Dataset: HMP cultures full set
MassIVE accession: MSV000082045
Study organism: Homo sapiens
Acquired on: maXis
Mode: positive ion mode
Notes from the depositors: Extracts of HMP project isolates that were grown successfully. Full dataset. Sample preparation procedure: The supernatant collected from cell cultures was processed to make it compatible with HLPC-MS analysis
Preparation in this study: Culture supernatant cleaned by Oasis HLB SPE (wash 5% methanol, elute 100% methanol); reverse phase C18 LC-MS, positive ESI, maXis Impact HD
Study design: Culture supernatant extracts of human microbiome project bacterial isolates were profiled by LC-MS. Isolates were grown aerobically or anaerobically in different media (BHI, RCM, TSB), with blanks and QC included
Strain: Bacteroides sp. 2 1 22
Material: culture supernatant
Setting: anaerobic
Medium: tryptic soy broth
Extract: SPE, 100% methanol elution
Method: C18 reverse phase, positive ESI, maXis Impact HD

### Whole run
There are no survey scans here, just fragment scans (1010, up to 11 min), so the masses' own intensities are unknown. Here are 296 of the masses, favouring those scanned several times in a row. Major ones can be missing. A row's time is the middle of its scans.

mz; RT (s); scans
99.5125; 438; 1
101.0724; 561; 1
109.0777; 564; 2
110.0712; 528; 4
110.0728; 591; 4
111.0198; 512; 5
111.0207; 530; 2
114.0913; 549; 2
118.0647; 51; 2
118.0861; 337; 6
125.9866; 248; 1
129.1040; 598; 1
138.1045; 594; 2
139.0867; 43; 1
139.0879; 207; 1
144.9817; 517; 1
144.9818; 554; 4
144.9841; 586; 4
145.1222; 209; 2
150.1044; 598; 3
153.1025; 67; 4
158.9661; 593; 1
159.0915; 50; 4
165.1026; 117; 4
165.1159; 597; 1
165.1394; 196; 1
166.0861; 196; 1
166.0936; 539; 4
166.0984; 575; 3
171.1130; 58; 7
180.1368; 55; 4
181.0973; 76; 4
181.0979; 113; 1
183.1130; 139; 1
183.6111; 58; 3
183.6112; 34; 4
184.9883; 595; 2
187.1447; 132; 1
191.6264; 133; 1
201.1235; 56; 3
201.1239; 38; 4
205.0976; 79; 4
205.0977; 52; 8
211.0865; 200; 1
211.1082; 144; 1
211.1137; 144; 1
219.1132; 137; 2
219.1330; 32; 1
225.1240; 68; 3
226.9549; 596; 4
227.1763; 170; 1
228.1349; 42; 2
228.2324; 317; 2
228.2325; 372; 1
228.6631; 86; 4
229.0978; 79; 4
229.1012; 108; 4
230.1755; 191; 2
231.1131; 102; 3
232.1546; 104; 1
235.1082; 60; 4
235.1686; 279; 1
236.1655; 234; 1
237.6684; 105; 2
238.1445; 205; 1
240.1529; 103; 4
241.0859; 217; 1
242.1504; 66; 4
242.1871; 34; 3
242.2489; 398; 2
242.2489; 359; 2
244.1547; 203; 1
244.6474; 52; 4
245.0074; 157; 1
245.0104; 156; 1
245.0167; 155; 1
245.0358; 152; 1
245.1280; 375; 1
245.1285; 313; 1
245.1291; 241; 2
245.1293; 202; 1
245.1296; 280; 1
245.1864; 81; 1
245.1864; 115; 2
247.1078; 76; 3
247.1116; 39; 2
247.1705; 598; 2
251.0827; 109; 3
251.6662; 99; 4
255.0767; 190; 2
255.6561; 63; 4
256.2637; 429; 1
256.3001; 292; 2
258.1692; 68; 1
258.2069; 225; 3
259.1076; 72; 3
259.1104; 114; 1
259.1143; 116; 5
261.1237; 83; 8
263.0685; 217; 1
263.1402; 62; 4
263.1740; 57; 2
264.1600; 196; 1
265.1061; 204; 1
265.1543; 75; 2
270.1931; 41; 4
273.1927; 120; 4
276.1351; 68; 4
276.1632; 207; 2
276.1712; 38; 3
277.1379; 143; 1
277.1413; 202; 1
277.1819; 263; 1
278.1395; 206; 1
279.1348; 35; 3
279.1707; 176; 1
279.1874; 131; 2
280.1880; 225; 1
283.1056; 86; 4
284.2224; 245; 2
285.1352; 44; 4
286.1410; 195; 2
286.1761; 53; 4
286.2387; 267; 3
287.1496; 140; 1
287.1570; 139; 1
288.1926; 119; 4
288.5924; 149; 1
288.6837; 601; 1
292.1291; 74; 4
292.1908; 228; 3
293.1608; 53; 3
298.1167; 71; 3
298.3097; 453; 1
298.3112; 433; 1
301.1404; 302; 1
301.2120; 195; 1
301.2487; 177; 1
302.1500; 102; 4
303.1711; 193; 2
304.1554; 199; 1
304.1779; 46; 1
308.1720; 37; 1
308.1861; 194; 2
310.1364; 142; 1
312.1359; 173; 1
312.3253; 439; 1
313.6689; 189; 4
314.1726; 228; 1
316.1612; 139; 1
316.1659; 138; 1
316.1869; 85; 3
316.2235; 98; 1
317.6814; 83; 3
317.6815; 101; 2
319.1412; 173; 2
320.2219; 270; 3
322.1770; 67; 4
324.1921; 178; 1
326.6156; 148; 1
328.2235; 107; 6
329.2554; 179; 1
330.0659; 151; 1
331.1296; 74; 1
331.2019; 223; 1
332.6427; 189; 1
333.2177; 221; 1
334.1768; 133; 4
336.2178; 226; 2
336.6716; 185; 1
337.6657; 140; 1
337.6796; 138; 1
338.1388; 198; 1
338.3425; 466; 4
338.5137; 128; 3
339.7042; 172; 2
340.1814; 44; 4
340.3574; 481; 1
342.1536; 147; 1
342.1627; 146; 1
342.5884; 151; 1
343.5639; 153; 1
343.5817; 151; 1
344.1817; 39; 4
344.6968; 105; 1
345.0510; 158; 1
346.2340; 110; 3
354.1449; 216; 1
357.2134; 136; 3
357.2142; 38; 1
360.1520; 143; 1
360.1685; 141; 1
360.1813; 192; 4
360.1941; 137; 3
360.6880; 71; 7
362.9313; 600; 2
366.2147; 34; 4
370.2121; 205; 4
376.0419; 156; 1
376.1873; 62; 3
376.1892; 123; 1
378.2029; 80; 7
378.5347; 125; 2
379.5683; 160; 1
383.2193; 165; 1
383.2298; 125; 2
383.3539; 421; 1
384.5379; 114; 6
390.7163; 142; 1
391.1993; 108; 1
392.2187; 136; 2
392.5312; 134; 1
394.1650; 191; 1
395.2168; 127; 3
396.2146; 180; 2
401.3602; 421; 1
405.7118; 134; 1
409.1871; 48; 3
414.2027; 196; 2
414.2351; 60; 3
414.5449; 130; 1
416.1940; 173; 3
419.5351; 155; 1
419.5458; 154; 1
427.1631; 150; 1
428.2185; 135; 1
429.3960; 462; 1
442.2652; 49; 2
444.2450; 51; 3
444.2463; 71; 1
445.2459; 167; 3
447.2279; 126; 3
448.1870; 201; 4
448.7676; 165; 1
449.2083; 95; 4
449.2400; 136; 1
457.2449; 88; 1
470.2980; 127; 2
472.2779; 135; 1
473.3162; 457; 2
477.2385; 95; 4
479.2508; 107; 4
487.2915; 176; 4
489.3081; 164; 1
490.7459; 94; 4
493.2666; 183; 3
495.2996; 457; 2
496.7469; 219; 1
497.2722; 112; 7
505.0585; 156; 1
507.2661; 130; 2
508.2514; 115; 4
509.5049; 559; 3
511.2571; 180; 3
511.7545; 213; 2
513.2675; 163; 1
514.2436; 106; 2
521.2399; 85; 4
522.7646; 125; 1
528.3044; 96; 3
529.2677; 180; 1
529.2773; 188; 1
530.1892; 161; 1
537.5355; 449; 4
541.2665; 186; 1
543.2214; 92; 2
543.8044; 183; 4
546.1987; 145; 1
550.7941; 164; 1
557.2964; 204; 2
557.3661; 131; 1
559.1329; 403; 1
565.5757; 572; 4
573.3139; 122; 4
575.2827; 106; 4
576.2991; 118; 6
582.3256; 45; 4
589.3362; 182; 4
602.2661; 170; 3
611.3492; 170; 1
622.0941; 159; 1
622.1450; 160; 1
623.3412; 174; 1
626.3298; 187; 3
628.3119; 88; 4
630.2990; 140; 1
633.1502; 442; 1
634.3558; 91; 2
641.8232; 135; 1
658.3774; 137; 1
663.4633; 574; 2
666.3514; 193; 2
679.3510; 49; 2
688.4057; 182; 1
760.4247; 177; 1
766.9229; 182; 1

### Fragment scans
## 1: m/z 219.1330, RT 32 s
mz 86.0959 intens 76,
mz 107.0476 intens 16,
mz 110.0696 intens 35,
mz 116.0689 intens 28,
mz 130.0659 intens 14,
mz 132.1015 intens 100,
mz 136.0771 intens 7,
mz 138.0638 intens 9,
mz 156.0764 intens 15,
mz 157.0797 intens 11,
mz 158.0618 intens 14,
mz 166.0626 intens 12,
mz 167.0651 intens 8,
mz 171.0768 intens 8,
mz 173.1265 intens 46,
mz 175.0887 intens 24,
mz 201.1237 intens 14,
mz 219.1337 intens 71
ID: Tentatively Serylleucine, CC(C)CC(NC(=O)C(N)CO)C(=O)O or a related isomer (C9H18N2O4, [M+H]+). Class: Carboxylic acids and derivatives. A better scan would help confirm this.
Annotated peaks: 86.0959 C5H12N+ | 130.0659 C9H8N+ | 132.1015 C6H14NO2+ loss of C3H5NO2 | 171.0768 C7H11N2O3+ | 201.1237 C9H17N2O3+ loss of H2O | 219.1337 precursor
Candidates for C9H18N2O4 [M+H]+, with the chance of each: Serylleucine, CC(C)CC(NC(=O)C(N)CO)C(=O)O 21% | Ser-Ile, CCC(C)C(NC(=O)C(N)CO)C(=O)O 3% | something else 76%

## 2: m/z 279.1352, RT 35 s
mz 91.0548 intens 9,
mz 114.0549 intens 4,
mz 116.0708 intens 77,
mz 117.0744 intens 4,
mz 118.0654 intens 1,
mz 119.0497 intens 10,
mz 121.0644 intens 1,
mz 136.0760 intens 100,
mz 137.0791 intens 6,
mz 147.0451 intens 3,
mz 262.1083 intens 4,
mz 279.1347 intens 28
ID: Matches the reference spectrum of tyrosyl-proline. Formula C14H18N2O4, ion [M+H]+, structure NC(Cc1ccc(O)cc1)C(=O)N1CCCC1C(=O)O. No standard was run, so an isomer is possible. Belongs to Organic acids and derivatives / Carboxylic acids and derivatives.
Annotated peaks: 91.0548 C7H7+ benzyl/tropylium | 114.0549 C5H8NO2+ | 116.0708 C5H10NO2+ | 119.0497 C8H7O+ | 121.0644 C8H9O+ | 136.0760 C8H10NO+ tyrosine immonium | 147.0451 C9H7O2+ | 262.1083 C14H16NO4+ loss of NH3 | 279.1347 precursor

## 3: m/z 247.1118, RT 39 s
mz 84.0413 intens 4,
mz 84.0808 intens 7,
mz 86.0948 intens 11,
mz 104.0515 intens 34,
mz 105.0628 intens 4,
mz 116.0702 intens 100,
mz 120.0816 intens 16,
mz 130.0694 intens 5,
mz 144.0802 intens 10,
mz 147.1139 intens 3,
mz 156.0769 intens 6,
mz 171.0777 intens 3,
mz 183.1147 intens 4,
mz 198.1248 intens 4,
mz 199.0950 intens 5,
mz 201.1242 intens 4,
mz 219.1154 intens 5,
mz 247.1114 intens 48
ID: [M+H]+ of C10H18N2O3S; probably Methionylproline, CSCCC(N)C(=O)N1CCCC1C(=O)O or a near isomer. Class: Carboxylic acids and derivatives.
Annotated peaks: 84.0808 C5H10N+ | 116.0702 C5H10NO2+ | 120.0816 C8H10N+ | 130.0694 C6H12NS+ | 144.0802 C10H10N+ | 201.1242 C9H17N2O3+ loss of CH2S | 219.1154 C9H19N2O2S+ loss of CO | 247.1114 precursor

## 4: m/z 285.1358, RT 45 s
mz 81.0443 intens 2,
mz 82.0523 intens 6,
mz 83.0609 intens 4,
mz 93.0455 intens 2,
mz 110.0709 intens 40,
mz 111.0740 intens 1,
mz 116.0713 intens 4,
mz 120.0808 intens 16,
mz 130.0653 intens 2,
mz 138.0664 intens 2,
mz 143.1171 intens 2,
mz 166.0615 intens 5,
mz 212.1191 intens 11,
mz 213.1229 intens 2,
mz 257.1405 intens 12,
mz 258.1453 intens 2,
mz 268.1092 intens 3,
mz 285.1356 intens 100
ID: Tentatively CYCLO(-HIS-PHE), O=C1NC(Cc2cnc[nH]2)C(=O)NC1Cc1ccccc1 or a related isomer (C15H16N4O2, [M+H]+). Class: Carboxylic acids and derivatives.
Annotated peaks: 81.0443 C4H5N2+ | 83.0609 C4H7N2+ | 93.0455 C5H5N2+ | 110.0709 C5H8N3+ | 116.0713 C5H10NO2+ | 120.0808 C8H10N+ | 130.0653 C9H8N+ | 138.0664 C6H8N3O+ | 166.0615 C7H8N3O2+ | 212.1191 C13H14N3+ loss of C2H3NO2 | 257.1405 C14H17N4O+ loss of CO | 268.1092 C15H14N3O2+ loss of NH3 | 285.1356 precursor

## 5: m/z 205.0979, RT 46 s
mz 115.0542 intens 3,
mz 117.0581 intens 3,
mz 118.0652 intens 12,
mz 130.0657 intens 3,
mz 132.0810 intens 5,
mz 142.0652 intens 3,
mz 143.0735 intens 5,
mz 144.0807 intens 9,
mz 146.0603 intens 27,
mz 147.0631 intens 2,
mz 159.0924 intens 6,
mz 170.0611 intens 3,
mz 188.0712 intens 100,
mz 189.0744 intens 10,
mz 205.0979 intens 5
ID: Tryptophan, C11H12N2O2, [M+H]+, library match (level 2). SMILES NC(Cc1c[nH]c2ccccc12)C(=O)O The spectrum does not separate it from O=C(O)CNCc1c[nH]c2ccccc12. Class: Indoles and derivatives.
Annotated peaks: 115.0542 C9H7+ loss of C2H6N2O2 | 118.0652 C8H8N+ loss of C3H5NO2 | 130.0657 C9H8N+ loss of C2H5NO2 | 132.0810 C9H10N+ loss of C2H3NO2 | 142.0652 C10H8N+ loss of CH5NO2 | 144.0807 C10H10N+ loss of CH3NO2 | 146.0603 C9H8NO+ loss of C2H5NO | 159.0924 C10H11N2+ loss of CH2O2 | 170.0611 C11H8NO+ loss of H2O + NH3 | 188.0712 C11H10NO2+ loss of NH3 | 205.0979 precursor

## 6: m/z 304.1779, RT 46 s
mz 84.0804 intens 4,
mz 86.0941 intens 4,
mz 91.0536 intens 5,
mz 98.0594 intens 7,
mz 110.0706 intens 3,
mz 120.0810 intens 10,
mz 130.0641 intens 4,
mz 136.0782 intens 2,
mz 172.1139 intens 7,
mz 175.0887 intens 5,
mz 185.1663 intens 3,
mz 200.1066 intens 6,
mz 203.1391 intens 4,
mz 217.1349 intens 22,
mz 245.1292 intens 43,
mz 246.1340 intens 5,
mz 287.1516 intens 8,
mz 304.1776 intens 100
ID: [M+H]+ of C15H21N5O2; probably N=C(N)NCCCC1NC(=O)C(Cc2ccccc2)NC1=O or a near isomer. Class: Carboxylic acids and derivatives.
Annotated peaks: 84.0804 C5H10N+ | 91.0536 C7H7+ | 98.0594 C5H8NO+ | 110.0706 C5H8N3+ | 120.0810 C8H10N+ | 130.0641 C9H8N+ | 200.1066 C13H14NO+ | 217.1349 C13H17N2O+ loss of C2H5N3O | 245.1292 C14H17N2O2+ loss of CH5N3 | 287.1516 C15H19N4O2+ loss of NH3 | 304.1776 precursor

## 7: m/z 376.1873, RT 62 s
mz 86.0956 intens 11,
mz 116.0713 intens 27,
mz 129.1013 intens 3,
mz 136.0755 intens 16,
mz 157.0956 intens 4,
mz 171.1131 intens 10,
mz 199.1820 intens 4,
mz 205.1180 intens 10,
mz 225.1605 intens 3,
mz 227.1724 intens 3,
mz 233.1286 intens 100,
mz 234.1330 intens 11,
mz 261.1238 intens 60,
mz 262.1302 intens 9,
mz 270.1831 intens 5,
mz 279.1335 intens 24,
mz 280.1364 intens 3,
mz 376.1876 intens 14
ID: [M+H]+ of C19H25N3O5; probably Pro-Tyr-Pro, O=C(NC(Cc1ccc(O)cc1)C(=O)N1CCCC1C(=O)O)C1CCCN1 or a near isomer.
Annotated peaks: 86.0956 C5H12N+ | 116.0713 C5H10NO2+ | 136.0755 C8H10NO+ | 171.1131 C8H15N2O2+ | 205.1180 C8H17N2O4+ | 233.1286 C13H17N2O2+ | 261.1238 C14H17N2O3+ | 279.1335 C14H19N2O4+ loss of C5H7NO | 376.1876 precursor

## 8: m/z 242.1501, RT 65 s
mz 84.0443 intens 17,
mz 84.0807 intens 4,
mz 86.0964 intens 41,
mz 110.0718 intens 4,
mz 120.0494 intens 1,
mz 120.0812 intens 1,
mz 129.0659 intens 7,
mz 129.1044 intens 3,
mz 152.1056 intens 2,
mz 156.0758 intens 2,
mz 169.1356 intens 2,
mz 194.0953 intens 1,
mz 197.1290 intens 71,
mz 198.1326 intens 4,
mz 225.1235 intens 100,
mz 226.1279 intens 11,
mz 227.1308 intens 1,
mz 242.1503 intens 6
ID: Tentatively CC(C)CC1NC(=O)C(CCC(N)=O)NC1=O or a related isomer (C11H19N3O3, [M+H]+). Class: Carboxylic acids and derivatives.
Annotated peaks: 84.0443 C4H6NO+ | 86.0964 C5H12N+ | 110.0718 C5H8N3+ | 129.0659 C5H9N2O2+ | 197.1290 C10H17N2O2+ loss of CH3NO | 225.1235 C11H17N2O3+ loss of NH3 | 242.1503 precursor

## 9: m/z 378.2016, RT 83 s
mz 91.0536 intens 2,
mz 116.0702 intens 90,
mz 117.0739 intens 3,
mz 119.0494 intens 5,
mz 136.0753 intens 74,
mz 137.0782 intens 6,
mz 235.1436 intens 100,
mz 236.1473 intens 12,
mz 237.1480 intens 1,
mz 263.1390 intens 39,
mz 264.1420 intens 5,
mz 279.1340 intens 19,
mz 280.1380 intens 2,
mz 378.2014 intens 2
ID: [M+H]+ of C19H27N3O5; probably Tyr-Val-Pro, CC(C)C(NC(=O)C(N)Cc1ccc(O)cc1)C(=O)N1CCCC1C(=O)O or a near isomer. Class: Carboxylic acids and derivatives.
Annotated peaks: 116.0702 C5H10NO2+ | 119.0494 C8H7O+ | 136.0753 C8H10NO+ | 235.1436 C13H19N2O2+ | 263.1390 C14H19N2O3+ | 279.1340 C14H19N2O4+ loss of C5H9NO | 378.2014 precursor

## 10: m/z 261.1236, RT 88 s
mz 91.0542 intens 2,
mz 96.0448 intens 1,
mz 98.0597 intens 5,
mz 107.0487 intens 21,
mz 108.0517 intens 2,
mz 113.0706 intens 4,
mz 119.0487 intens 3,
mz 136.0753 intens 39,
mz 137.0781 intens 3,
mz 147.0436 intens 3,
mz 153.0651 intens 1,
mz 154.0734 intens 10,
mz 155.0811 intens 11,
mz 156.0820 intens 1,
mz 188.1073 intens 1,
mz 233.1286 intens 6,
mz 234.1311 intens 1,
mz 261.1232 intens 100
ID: Neutral formula C14H16N2O3 ([M+H]+); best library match cyclo(tyrosyl-prolyl), SMILES C1(O)=NC(Cc2ccc(O)cc2)C(=O)N2CCCC12. Belongs to Carboxylic acids and derivatives.
Annotated peaks: 91.0542 C7H7+ benzyl/tropylium | 98.0597 C5H8NO+ | 107.0487 C7H7O+ hydroxybenzyl | 113.0706 C5H9N2O+ | 119.0487 C8H7O+ | 136.0753 C8H10NO+ tyrosine immonium | 147.0436 C9H7O2+ | 153.0651 C7H9N2O2+ | 154.0734 C7H10N2O2+• | 155.0811 C7H11N2O2+ | 188.1073 C12H14NO+ loss of C2H3NO2 | 233.1286 C13H17N2O2+ loss of CO | 261.1232 precursor

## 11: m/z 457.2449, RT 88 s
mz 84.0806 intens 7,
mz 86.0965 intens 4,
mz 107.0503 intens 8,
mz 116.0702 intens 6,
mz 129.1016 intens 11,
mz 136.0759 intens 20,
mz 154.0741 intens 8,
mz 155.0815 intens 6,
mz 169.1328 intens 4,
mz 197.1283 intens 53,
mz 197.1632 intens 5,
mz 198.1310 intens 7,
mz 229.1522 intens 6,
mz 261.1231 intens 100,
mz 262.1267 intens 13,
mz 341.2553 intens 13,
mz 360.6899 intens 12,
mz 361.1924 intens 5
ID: Tentatively Mabetailiamide, CC(C)C1NC(=O)C2CCCN2C(=O)C(Cc2ccc(O)cc2)NC(=O)C2CCCN2C1=O or a related isomer (C24H32N4O5, [M+H]+). Class: Carboxylic acids and derivatives.
Annotated peaks: 84.0806 C5H10N+ | 107.0503 C7H7O+ | 116.0702 C5H10NO2+ | 129.1016 C6H13N2O+ | 136.0759 C8H10NO+ | 155.0815 C7H11N2O2+ | 169.1328 C9H17N2O+ | 197.1283 C10H17N2O2+ | 261.1231 C14H17N2O3+ | 361.1924 C23H25N2O2+

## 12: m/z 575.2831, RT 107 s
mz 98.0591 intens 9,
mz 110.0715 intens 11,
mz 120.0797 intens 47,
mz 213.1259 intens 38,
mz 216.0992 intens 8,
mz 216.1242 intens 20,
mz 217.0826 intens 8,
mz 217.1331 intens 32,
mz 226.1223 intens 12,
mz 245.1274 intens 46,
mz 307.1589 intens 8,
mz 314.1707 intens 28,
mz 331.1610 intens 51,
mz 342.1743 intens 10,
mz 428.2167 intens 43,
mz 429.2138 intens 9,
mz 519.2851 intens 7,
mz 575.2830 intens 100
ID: [M+H]+ of C27H38N6O8; probably NC(=O)CCC(NC(=O)C1CCCN1C(=O)C1CCCN1C(=O)C(N)Cc1ccccc1)C(=O)NC(CO)C(=O)O or a near isomer. Class: Polypeptides.
Annotated peaks: 110.0715 C5H8N3+ | 120.0797 C8H10N+ | 217.1331 C13H17N2O+ | 226.1223 C15H16NO+ | 245.1274 C14H17N2O2+ | 307.1589 C11H23N4O6+ | 314.1707 C14H24N3O5+ | 331.1610 C13H23N4O6+ | 429.2138 C22H29N4O5+ | 519.2851 C26H39N4O7+ loss of CN2O | 575.2830 precursor

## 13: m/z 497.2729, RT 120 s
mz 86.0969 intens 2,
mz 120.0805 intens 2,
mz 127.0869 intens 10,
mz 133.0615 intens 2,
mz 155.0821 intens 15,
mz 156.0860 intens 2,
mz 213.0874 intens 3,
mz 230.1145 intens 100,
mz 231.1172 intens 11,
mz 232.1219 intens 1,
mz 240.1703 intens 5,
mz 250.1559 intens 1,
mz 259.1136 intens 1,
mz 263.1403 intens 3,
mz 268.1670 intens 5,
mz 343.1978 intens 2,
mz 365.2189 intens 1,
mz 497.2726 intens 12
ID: Tentatively CCC(C)C(NC(=O)C1CCCN1C(=O)CN)C(=O)N1CCCC1C(=O)NC(CC(N)=O)C(=O)O or a related isomer (C22H36N6O7, [M+H]+). Class: Polypeptides.
Annotated peaks: 127.0869 C6H11N2O+ | 155.0821 C7H11N2O2+ | 230.1145 C9H16N3O4+ | 240.1703 C12H22N3O2+ | 497.2726 precursor

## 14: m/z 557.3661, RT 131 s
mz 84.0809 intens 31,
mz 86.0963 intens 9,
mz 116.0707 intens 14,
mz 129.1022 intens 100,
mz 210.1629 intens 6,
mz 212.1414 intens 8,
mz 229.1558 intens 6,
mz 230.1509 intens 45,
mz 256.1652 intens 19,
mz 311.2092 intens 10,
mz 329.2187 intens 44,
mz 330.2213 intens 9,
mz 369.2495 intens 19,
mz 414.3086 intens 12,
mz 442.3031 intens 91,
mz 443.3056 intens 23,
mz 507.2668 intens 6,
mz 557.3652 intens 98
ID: Tentatively CCC(C)C(NC(=O)C(NC(=O)C(CCCCN)NC(=O)C(N)C(C)O)C(C)C)C(=O)N1CCCC1C(=O)O or a related isomer (C26H48N6O7, [M+H]+).
Annotated peaks: 84.0809 C5H10N+ | 86.0963 C5H12N+ | 116.0707 C5H10NO2+ | 129.1022 C6H13N2O+ | 229.1558 C11H21N2O3+ | 230.1509 C10H20N3O3+ | 256.1652 C12H22N3O3+ | 329.2187 C15H29N4O4+ | 369.2495 C18H33N4O4+ | 442.3031 C21H40N5O5+ | 557.3652 precursor
Candidates for C26H48N6O7 [M+H]+, with the chance of each: CCC(C)C(NC(=O)C(NC(=O)C(CCCCN)NC(=O)C(N)C(C)O)C(C)C)C(=O)N1CCCC1C(=O)O 16% | something else 84%

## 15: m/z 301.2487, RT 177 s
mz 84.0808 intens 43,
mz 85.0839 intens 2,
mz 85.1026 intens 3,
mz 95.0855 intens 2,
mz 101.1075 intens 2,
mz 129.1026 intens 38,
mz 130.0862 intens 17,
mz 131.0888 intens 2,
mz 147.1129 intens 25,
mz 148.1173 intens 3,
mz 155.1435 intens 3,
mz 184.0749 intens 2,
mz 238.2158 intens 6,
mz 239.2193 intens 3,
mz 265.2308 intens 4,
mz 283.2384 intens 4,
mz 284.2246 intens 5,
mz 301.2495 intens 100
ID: Tentatively Lys-C10:0, CCCCCCCCCC(=O)NC(CCCCN)C(=O)O (C16H32N2O3, [M+H]+). Class: Carboxylic acids and derivatives.
Annotated peaks: 84.0808 C5H10N+ | 129.1026 C6H13N2O+ | 130.0862 C6H12NO2+ | 147.1129 C6H15N2O2+ | 155.1435 C10H19O+ | 238.2158 C15H28NO+ loss of CH5NO2 | 283.2384 C16H31N2O2+ loss of H2O | 301.2495 precursor
Candidates for C16H32N2O3 [M+H]+, with the chance of each: Lys-C10:0, CCCCCCCCCC(=O)NC(CCCCN)C(=O)O 64% | something else 36%

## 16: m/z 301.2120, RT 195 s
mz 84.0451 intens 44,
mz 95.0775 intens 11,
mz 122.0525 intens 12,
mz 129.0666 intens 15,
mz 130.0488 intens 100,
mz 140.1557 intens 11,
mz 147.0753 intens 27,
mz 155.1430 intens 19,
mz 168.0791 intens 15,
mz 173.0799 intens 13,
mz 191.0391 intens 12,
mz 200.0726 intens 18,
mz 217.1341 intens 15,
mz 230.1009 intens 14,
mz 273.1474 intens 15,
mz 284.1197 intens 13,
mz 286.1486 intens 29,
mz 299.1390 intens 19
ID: [M+H]+ of C15H28N2O4; probably Gln-C10:0, CCCCCCCCCC(=O)NC(CCC(N)=O)C(=O)O or a near isomer. Class: Carboxylic acids and derivatives.
Annotated peaks: 84.0451 C4H6NO+ | 129.0666 C5H9N2O2+ | 130.0488 C5H8NO3+ | 147.0753 C5H11N2O3+ | 155.1430 C10H19O+ | 168.0791 C9H12O3+• | 173.0799 C8H13O4+ | 217.1341 C13H17N2O+
Candidates for C15H28N2O4 [M+H]+, with the chance of each: Gln-C10:0, CCCCCCCCCC(=O)NC(CCC(N)=O)C(=O)O 21% | something else 79%

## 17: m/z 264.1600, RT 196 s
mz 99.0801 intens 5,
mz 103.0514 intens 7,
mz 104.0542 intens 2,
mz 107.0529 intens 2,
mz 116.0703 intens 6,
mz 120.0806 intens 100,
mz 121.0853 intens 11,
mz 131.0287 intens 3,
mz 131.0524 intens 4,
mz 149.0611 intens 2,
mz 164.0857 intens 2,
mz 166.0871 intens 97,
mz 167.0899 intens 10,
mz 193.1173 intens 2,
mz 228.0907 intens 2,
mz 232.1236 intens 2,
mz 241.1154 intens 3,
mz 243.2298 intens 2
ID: C15H21NO3, seen as [M+H]+. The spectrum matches Phe-C6:0, CCCCCC(=O)NC(Cc1ccccc1)C(=O)O (MSI level 2). Stereochemistry is not determined.
Annotated peaks: 99.0801 C6H11O+ | 120.0806 C8H10N+ phenylalanine immonium | 166.0871 C9H12NO2+ loss of C6H10O

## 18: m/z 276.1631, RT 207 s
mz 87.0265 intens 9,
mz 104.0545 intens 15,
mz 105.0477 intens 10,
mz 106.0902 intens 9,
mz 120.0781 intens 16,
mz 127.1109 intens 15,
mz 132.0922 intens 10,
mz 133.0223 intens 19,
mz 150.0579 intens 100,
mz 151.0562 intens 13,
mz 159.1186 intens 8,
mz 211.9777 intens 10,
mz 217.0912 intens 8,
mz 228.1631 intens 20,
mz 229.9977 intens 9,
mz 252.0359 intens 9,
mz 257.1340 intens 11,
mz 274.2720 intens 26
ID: [M+H]+ of C13H25NO3S; probably Met-C8:0, CCCCCCCC(=O)NC(CCSC)C(=O)O or a near isomer. A better scan would help confirm this.
Annotated peaks: 87.0265 C4H7S+ | 127.1109 C8H15O+ | 150.0579 C5H12NO2S+
Candidates for C13H25NO3S [M+H]+, with the chance of each: Met-C8:0, CCCCCCCC(=O)NC(CCSC)C(=O)O 35% | something else 65%

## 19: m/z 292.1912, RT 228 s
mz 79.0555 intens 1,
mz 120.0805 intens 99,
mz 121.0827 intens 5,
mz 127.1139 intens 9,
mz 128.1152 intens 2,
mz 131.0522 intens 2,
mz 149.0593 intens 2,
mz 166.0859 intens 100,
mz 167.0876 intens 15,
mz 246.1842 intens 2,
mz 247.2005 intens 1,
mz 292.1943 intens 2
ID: Phe-C8:0, C17H25NO3, [M+H]+, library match (level 2). SMILES CCCCCCCC(=O)NC(Cc1ccccc1)C(=O)O.
Annotated peaks: 120.0805 C8H10N+ phenylalanine immonium | 149.0593 C9H9O2+ | 166.0859 C9H12NO2+ | 246.1842 C16H24NO+ loss of CH2O2

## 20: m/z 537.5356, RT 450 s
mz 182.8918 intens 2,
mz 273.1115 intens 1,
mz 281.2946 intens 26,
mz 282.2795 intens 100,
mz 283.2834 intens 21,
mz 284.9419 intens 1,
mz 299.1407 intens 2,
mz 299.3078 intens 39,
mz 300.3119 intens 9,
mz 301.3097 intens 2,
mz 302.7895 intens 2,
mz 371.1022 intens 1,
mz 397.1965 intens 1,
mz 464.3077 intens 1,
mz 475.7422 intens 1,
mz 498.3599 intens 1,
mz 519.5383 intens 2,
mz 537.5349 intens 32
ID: Tentatively N-[2-(hexadecanoylamino)ethyl]hexadecanamide, CCCCCCCCCCCCCCCC(=O)NCCNC(=O)CCCCCCCCCCCCCCC or a related isomer (C34H68N2O2, [M+H]+). Class: Fatty Acyls.
Annotated peaks: 281.2946 C18H37N2+ | 282.2795 C18H36NO+ | 299.3078 C18H39N2O+ | 537.5349 precursor

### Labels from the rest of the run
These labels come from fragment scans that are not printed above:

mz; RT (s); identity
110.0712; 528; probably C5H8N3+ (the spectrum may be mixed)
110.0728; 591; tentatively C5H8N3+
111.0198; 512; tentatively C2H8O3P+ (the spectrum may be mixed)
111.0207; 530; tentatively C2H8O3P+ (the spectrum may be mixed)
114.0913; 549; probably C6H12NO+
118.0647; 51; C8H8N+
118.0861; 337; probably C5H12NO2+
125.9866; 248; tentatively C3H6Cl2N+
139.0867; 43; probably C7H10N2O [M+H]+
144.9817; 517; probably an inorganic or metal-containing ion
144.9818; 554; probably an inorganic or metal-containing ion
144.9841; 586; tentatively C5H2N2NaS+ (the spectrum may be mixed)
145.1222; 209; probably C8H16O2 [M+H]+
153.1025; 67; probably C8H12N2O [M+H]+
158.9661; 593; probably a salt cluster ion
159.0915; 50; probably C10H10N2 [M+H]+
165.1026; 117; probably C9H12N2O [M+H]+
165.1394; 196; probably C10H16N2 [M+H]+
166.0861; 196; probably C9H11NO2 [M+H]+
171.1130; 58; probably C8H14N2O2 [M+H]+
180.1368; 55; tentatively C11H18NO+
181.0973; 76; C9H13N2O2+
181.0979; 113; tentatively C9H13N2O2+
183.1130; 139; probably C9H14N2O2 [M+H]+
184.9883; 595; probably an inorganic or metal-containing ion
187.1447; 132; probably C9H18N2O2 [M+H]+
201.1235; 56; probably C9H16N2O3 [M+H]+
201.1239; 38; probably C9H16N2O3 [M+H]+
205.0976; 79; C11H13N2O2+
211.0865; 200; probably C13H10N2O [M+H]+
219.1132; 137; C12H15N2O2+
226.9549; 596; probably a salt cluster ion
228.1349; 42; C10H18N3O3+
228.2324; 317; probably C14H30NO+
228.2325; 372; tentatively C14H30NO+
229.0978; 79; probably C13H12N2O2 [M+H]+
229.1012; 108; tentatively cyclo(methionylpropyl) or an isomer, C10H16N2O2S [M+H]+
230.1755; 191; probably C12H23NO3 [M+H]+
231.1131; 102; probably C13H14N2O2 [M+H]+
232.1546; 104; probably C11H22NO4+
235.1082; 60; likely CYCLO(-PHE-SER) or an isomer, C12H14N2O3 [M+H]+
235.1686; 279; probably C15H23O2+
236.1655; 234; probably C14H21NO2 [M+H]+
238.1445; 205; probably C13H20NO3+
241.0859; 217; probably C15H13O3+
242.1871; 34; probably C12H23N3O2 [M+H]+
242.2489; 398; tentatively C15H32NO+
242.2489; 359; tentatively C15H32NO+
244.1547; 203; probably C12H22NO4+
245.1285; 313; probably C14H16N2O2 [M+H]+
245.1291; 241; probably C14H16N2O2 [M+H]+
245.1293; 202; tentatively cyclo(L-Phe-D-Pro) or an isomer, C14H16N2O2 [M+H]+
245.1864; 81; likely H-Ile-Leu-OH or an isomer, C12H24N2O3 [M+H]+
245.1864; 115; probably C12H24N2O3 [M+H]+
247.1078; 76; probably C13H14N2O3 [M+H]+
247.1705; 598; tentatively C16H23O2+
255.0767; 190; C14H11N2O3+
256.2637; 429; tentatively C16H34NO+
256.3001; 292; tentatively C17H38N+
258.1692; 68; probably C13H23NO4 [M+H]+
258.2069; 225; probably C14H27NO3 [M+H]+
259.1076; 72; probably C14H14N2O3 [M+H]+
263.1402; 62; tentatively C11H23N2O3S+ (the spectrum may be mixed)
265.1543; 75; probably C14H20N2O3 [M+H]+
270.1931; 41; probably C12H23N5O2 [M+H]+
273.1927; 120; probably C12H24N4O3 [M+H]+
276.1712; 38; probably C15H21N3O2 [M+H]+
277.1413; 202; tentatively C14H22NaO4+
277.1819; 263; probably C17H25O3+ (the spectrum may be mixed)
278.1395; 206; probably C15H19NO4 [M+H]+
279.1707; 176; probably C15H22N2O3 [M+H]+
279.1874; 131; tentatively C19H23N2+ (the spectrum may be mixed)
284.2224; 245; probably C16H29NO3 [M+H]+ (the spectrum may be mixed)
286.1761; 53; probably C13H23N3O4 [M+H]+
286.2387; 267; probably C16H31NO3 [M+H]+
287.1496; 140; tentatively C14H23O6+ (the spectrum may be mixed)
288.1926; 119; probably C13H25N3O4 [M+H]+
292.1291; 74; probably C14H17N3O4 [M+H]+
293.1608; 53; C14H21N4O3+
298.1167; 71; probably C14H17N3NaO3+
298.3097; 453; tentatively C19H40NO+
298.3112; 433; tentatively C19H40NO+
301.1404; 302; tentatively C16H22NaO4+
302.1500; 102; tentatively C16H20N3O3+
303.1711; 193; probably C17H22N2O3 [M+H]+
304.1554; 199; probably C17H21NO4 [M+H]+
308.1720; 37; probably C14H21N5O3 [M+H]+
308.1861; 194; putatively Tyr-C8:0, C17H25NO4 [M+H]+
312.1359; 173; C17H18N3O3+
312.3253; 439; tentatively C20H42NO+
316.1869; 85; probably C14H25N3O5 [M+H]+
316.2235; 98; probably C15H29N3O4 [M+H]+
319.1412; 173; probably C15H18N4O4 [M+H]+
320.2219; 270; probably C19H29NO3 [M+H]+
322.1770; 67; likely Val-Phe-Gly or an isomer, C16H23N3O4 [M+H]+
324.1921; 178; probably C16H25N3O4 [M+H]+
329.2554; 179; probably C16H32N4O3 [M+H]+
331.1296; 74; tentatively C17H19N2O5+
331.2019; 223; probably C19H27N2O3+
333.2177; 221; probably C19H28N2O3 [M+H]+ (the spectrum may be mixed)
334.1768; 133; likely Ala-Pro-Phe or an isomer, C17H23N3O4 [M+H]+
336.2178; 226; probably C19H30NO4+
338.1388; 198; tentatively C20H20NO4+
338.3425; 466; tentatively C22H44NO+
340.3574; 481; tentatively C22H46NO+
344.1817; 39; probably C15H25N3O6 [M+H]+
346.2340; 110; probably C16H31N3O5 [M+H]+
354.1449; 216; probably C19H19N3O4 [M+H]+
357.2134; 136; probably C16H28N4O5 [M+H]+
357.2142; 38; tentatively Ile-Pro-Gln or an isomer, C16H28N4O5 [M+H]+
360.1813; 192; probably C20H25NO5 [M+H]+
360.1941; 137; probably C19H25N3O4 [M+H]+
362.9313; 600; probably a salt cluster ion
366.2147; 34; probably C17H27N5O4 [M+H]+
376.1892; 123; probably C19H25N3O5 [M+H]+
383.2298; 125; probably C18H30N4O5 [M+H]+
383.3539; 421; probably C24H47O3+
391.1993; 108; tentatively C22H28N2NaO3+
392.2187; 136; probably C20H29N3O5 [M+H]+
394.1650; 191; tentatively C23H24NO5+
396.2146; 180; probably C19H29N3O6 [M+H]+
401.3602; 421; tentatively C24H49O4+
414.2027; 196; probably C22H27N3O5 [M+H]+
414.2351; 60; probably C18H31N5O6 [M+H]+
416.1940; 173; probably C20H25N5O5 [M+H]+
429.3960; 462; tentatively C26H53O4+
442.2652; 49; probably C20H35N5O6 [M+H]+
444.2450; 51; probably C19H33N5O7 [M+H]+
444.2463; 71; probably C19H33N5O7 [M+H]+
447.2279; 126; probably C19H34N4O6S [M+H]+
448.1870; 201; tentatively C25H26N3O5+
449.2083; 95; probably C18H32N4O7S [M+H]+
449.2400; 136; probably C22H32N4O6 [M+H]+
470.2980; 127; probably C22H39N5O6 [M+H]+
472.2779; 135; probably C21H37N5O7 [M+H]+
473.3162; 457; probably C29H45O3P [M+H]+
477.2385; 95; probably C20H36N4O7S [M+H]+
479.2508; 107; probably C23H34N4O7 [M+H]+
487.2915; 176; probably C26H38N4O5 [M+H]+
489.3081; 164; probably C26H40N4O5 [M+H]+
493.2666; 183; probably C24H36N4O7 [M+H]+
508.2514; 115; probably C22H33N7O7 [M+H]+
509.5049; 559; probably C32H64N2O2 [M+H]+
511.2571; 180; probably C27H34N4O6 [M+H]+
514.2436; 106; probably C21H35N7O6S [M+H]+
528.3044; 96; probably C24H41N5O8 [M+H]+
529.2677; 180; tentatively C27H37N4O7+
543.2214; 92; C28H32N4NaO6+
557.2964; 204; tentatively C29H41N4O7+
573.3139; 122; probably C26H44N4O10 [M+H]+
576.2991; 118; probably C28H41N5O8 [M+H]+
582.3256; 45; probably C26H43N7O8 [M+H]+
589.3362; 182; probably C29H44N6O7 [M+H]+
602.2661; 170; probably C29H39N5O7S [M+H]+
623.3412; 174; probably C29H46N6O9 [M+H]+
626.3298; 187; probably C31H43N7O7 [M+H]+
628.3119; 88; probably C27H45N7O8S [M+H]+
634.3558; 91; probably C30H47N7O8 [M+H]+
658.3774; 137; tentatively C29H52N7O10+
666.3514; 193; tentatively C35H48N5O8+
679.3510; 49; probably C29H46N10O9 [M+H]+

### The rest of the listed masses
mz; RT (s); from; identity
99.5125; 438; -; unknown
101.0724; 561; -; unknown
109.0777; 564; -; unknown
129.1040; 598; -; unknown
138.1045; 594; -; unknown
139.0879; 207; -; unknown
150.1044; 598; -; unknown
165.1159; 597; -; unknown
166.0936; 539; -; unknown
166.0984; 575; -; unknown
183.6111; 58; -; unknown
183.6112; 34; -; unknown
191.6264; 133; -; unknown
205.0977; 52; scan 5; putatively Tryptophan or an isomer, C11H12N2O2 [M+H]+
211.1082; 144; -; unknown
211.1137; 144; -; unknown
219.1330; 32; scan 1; tentatively Serylleucine or an isomer, C9H18N2O4 [M+H]+
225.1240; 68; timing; probably [M+H-NH3]+ of the molecule that gives 242.1504 (tentatively CC(C)CC1NC(=O)C(CCC(N)=O)NC1=O or an isomer)
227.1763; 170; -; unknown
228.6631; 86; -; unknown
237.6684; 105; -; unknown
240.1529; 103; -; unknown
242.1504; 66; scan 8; tentatively CC(C)CC1NC(=O)C(CCC(N)=O)NC1=O or an isomer, C11H19N3O3 [M+H]+
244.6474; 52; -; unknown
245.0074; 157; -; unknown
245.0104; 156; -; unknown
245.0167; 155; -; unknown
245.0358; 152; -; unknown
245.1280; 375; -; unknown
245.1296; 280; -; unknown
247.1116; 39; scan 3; likely Methionylproline or an isomer, C10H18N2O3S [M+H]+
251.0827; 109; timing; probably [M+Na]+ of the molecule that gives 229.1012 (tentatively cyclo(methionylpropyl) or an isomer)
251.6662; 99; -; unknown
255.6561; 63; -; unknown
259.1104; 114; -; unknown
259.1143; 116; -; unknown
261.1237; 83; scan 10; putatively cyclo(tyrosyl-prolyl), C14H16N2O3 [M+H]+
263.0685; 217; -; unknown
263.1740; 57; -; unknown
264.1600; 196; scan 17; putatively Phe-C6:0, C15H21NO3 [M+H]+
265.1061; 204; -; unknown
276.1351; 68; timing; probably [M+NH4]+ of the molecule that gives 259.1076 (C14H14N2O3)
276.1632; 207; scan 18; likely Met-C8:0 or an isomer, C13H25NO3S [M+H]+
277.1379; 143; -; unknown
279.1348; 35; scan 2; putatively tyrosyl-proline, C14H18N2O4 [M+H]+
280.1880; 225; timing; probably [M+Na]+ of the molecule that gives 258.2069 (C14H27NO3)
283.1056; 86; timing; probably [M+Na]+ of the molecule that gives 261.1237 (putatively cyclo(tyrosyl-prolyl))
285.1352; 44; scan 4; tentatively CYCLO(-HIS-PHE) or an isomer, C15H16N4O2 [M+H]+
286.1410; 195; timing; probably [M+Na]+ of the molecule that gives 264.1600 (putatively Phe-C6:0)
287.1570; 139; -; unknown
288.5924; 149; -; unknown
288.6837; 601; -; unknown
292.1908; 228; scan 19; putatively Phe-C8:0, C17H25NO3 [M+H]+
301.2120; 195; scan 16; likely Gln-C10:0 or an isomer, C15H28N2O4 [M+H]+
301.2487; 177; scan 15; tentatively Lys-C10:0, C16H32N2O3 [M+H]+
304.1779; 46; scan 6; likely N=C(N)NCCCC1NC(=O)C(Cc2ccccc2)NC1=O or an isomer, C15H21N5O2 [M+H]+
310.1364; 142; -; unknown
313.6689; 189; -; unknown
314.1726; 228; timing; probably [M+Na]+ of the molecule that gives 292.1908 (putatively Phe-C8:0)
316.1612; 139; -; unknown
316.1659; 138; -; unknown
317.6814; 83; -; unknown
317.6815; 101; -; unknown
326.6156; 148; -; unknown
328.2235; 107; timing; probably [M+H-H2O]+ of the molecule that gives 346.2340 (C16H31N3O5)
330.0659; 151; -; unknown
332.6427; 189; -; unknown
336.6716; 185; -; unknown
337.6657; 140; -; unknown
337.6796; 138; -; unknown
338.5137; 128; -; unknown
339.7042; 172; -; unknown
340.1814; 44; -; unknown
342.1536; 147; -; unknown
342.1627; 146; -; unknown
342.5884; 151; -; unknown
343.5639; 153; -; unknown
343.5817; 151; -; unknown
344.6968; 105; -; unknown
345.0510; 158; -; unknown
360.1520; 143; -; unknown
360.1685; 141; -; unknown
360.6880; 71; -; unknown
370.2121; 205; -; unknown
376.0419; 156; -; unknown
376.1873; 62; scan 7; likely Pro-Tyr-Pro or an isomer, C19H25N3O5 [M+H]+
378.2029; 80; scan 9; likely Tyr-Val-Pro or an isomer, C19H27N3O5 [M+H]+
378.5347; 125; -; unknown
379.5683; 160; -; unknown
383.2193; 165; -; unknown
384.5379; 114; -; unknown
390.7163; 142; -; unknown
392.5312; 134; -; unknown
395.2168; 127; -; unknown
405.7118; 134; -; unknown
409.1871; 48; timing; probably [2M+H]+ of the molecule that gives 205.0977 (putatively Tryptophan or an isomer)
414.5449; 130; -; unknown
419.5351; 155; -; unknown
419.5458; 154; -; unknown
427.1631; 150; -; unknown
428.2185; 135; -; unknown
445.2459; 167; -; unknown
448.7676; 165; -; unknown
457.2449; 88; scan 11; tentatively Mabetailiamide or an isomer, C24H32N4O5 [M+H]+
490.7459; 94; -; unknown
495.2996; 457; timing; probably [M+Na]+ of the molecule that gives 473.3162 (C29H45O3P)
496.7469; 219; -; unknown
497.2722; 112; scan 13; tentatively CCC(C)C(NC(=O)C1CCCN1C(=O)CN)C(=O)N1CCCC1C(=O)NC(CC(N)=O)C(=O)O or an isomer, C22H36N6O7 [M+H]+
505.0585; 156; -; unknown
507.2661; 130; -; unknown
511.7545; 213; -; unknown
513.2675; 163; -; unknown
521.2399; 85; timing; probably [2M+H]+ of the molecule that gives 261.1237 (putatively cyclo(tyrosyl-prolyl))
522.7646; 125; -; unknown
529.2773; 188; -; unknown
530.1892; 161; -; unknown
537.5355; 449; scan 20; tentatively N-[2-(hexadecanoylamino)ethyl]hexadecanamide or an isomer, C34H68N2O2 [M+H]+, usually a lab contaminant
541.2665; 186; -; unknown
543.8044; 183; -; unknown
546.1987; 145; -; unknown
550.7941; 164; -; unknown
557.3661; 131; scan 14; tentatively CCC(C)C(NC(=O)C(NC(=O)C(CCCCN)NC(=O)C(N)C(C)O)C(C)C)C(=O)N1CCCC1C(=O)O or an isomer, C26H48N6O7 [M+H]+
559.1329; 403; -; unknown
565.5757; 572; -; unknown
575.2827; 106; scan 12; likely NC(=O)CCC(NC(=O)C1CCCN1C(=O)C1CCCN1C(=O)C(N)Cc1ccccc1)C(=O)NC(CO)C(=O)O or an isomer, C27H38N6O8 [M+H]+
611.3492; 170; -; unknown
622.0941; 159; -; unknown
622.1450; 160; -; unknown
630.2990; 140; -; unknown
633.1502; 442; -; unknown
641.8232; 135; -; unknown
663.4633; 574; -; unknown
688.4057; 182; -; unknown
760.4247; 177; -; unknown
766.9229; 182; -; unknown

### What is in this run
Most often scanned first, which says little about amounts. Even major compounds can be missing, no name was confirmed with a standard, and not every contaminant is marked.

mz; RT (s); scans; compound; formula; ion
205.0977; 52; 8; putatively Tryptophan or an isomer; C11H12N2O2; [M+H]+
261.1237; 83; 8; putatively cyclo(tyrosyl-prolyl); C14H16N2O3; [M+H]+
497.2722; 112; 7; tentatively CCC(C)C(NC(=O)C1CCCN1C(=O)CN)C(=O)N1CCCC1C(=O)NC(CC(N)=O)C(=O)O or an isomer; C22H36N6O7; [M+H]+
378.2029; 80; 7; likely Tyr-Val-Pro or an isomer; C19H27N3O5; [M+H]+
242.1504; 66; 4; tentatively CC(C)CC1NC(=O)C(CCC(N)=O)NC1=O or an isomer; C11H19N3O3; [M+H]+
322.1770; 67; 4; likely Val-Phe-Gly or an isomer; C16H23N3O4; [M+H]+
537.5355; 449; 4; tentatively N-[2-(hexadecanoylamino)ethyl]hexadecanamide or an isomer, usually a lab contaminant; C34H68N2O2; [M+H]+
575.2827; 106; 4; likely NC(=O)CCC(NC(=O)C1CCCN1C(=O)C1CCCN1C(=O)C(N)Cc1ccccc1)C(=O)NC(CO)C(=O)O or an isomer; C27H38N6O8; [M+H]+
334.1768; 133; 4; likely Ala-Pro-Phe or an isomer; C17H23N3O4; [M+H]+
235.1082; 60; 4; likely CYCLO(-PHE-SER) or an isomer; C12H14N2O3; [M+H]+
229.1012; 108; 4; tentatively cyclo(methionylpropyl) or an isomer; C10H16N2O2S; [M+H]+
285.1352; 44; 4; tentatively CYCLO(-HIS-PHE) or an isomer; C15H16N4O2; [M+H]+
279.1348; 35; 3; putatively tyrosyl-proline; C14H18N2O4; [M+H]+
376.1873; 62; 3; likely Pro-Tyr-Pro or an isomer; C19H25N3O5; [M+H]+
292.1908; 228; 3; putatively Phe-C8:0; C17H25NO3; [M+H]+
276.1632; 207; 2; likely Met-C8:0 or an isomer; C13H25NO3S; [M+H]+
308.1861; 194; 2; putatively Tyr-C8:0; C17H25NO4; [M+H]+
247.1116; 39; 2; likely Methionylproline or an isomer; C10H18N2O3S; [M+H]+
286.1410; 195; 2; putatively Phe-C6:0; C15H21NO3; probably [M+Na]+
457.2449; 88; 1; tentatively Mabetailiamide or an isomer; C24H32N4O5; [M+H]+
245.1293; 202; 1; tentatively cyclo(L-Phe-D-Pro) or an isomer; C14H16N2O2; [M+H]+
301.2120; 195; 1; likely Gln-C10:0 or an isomer; C15H28N2O4; [M+H]+
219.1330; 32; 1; tentatively Serylleucine or an isomer; C9H18N2O4; [M+H]+
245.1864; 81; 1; likely H-Ile-Leu-OH or an isomer; C12H24N2O3; [M+H]+
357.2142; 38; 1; tentatively Ile-Pro-Gln or an isomer; C16H28N4O5; [M+H]+
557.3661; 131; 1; tentatively CCC(C)C(NC(=O)C(NC(=O)C(CCCCN)NC(=O)C(N)C(C)O)C(C)C)C(=O)N1CCCC1C(=O)O or an isomer; C26H48N6O7; [M+H]+
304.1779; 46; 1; likely N=C(N)NCCCC1NC(=O)C(Cc2ccccc2)NC1=O or an isomer; C15H21N5O2; [M+H]+
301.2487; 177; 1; tentatively Lys-C10:0; C16H32N2O3; [M+H]+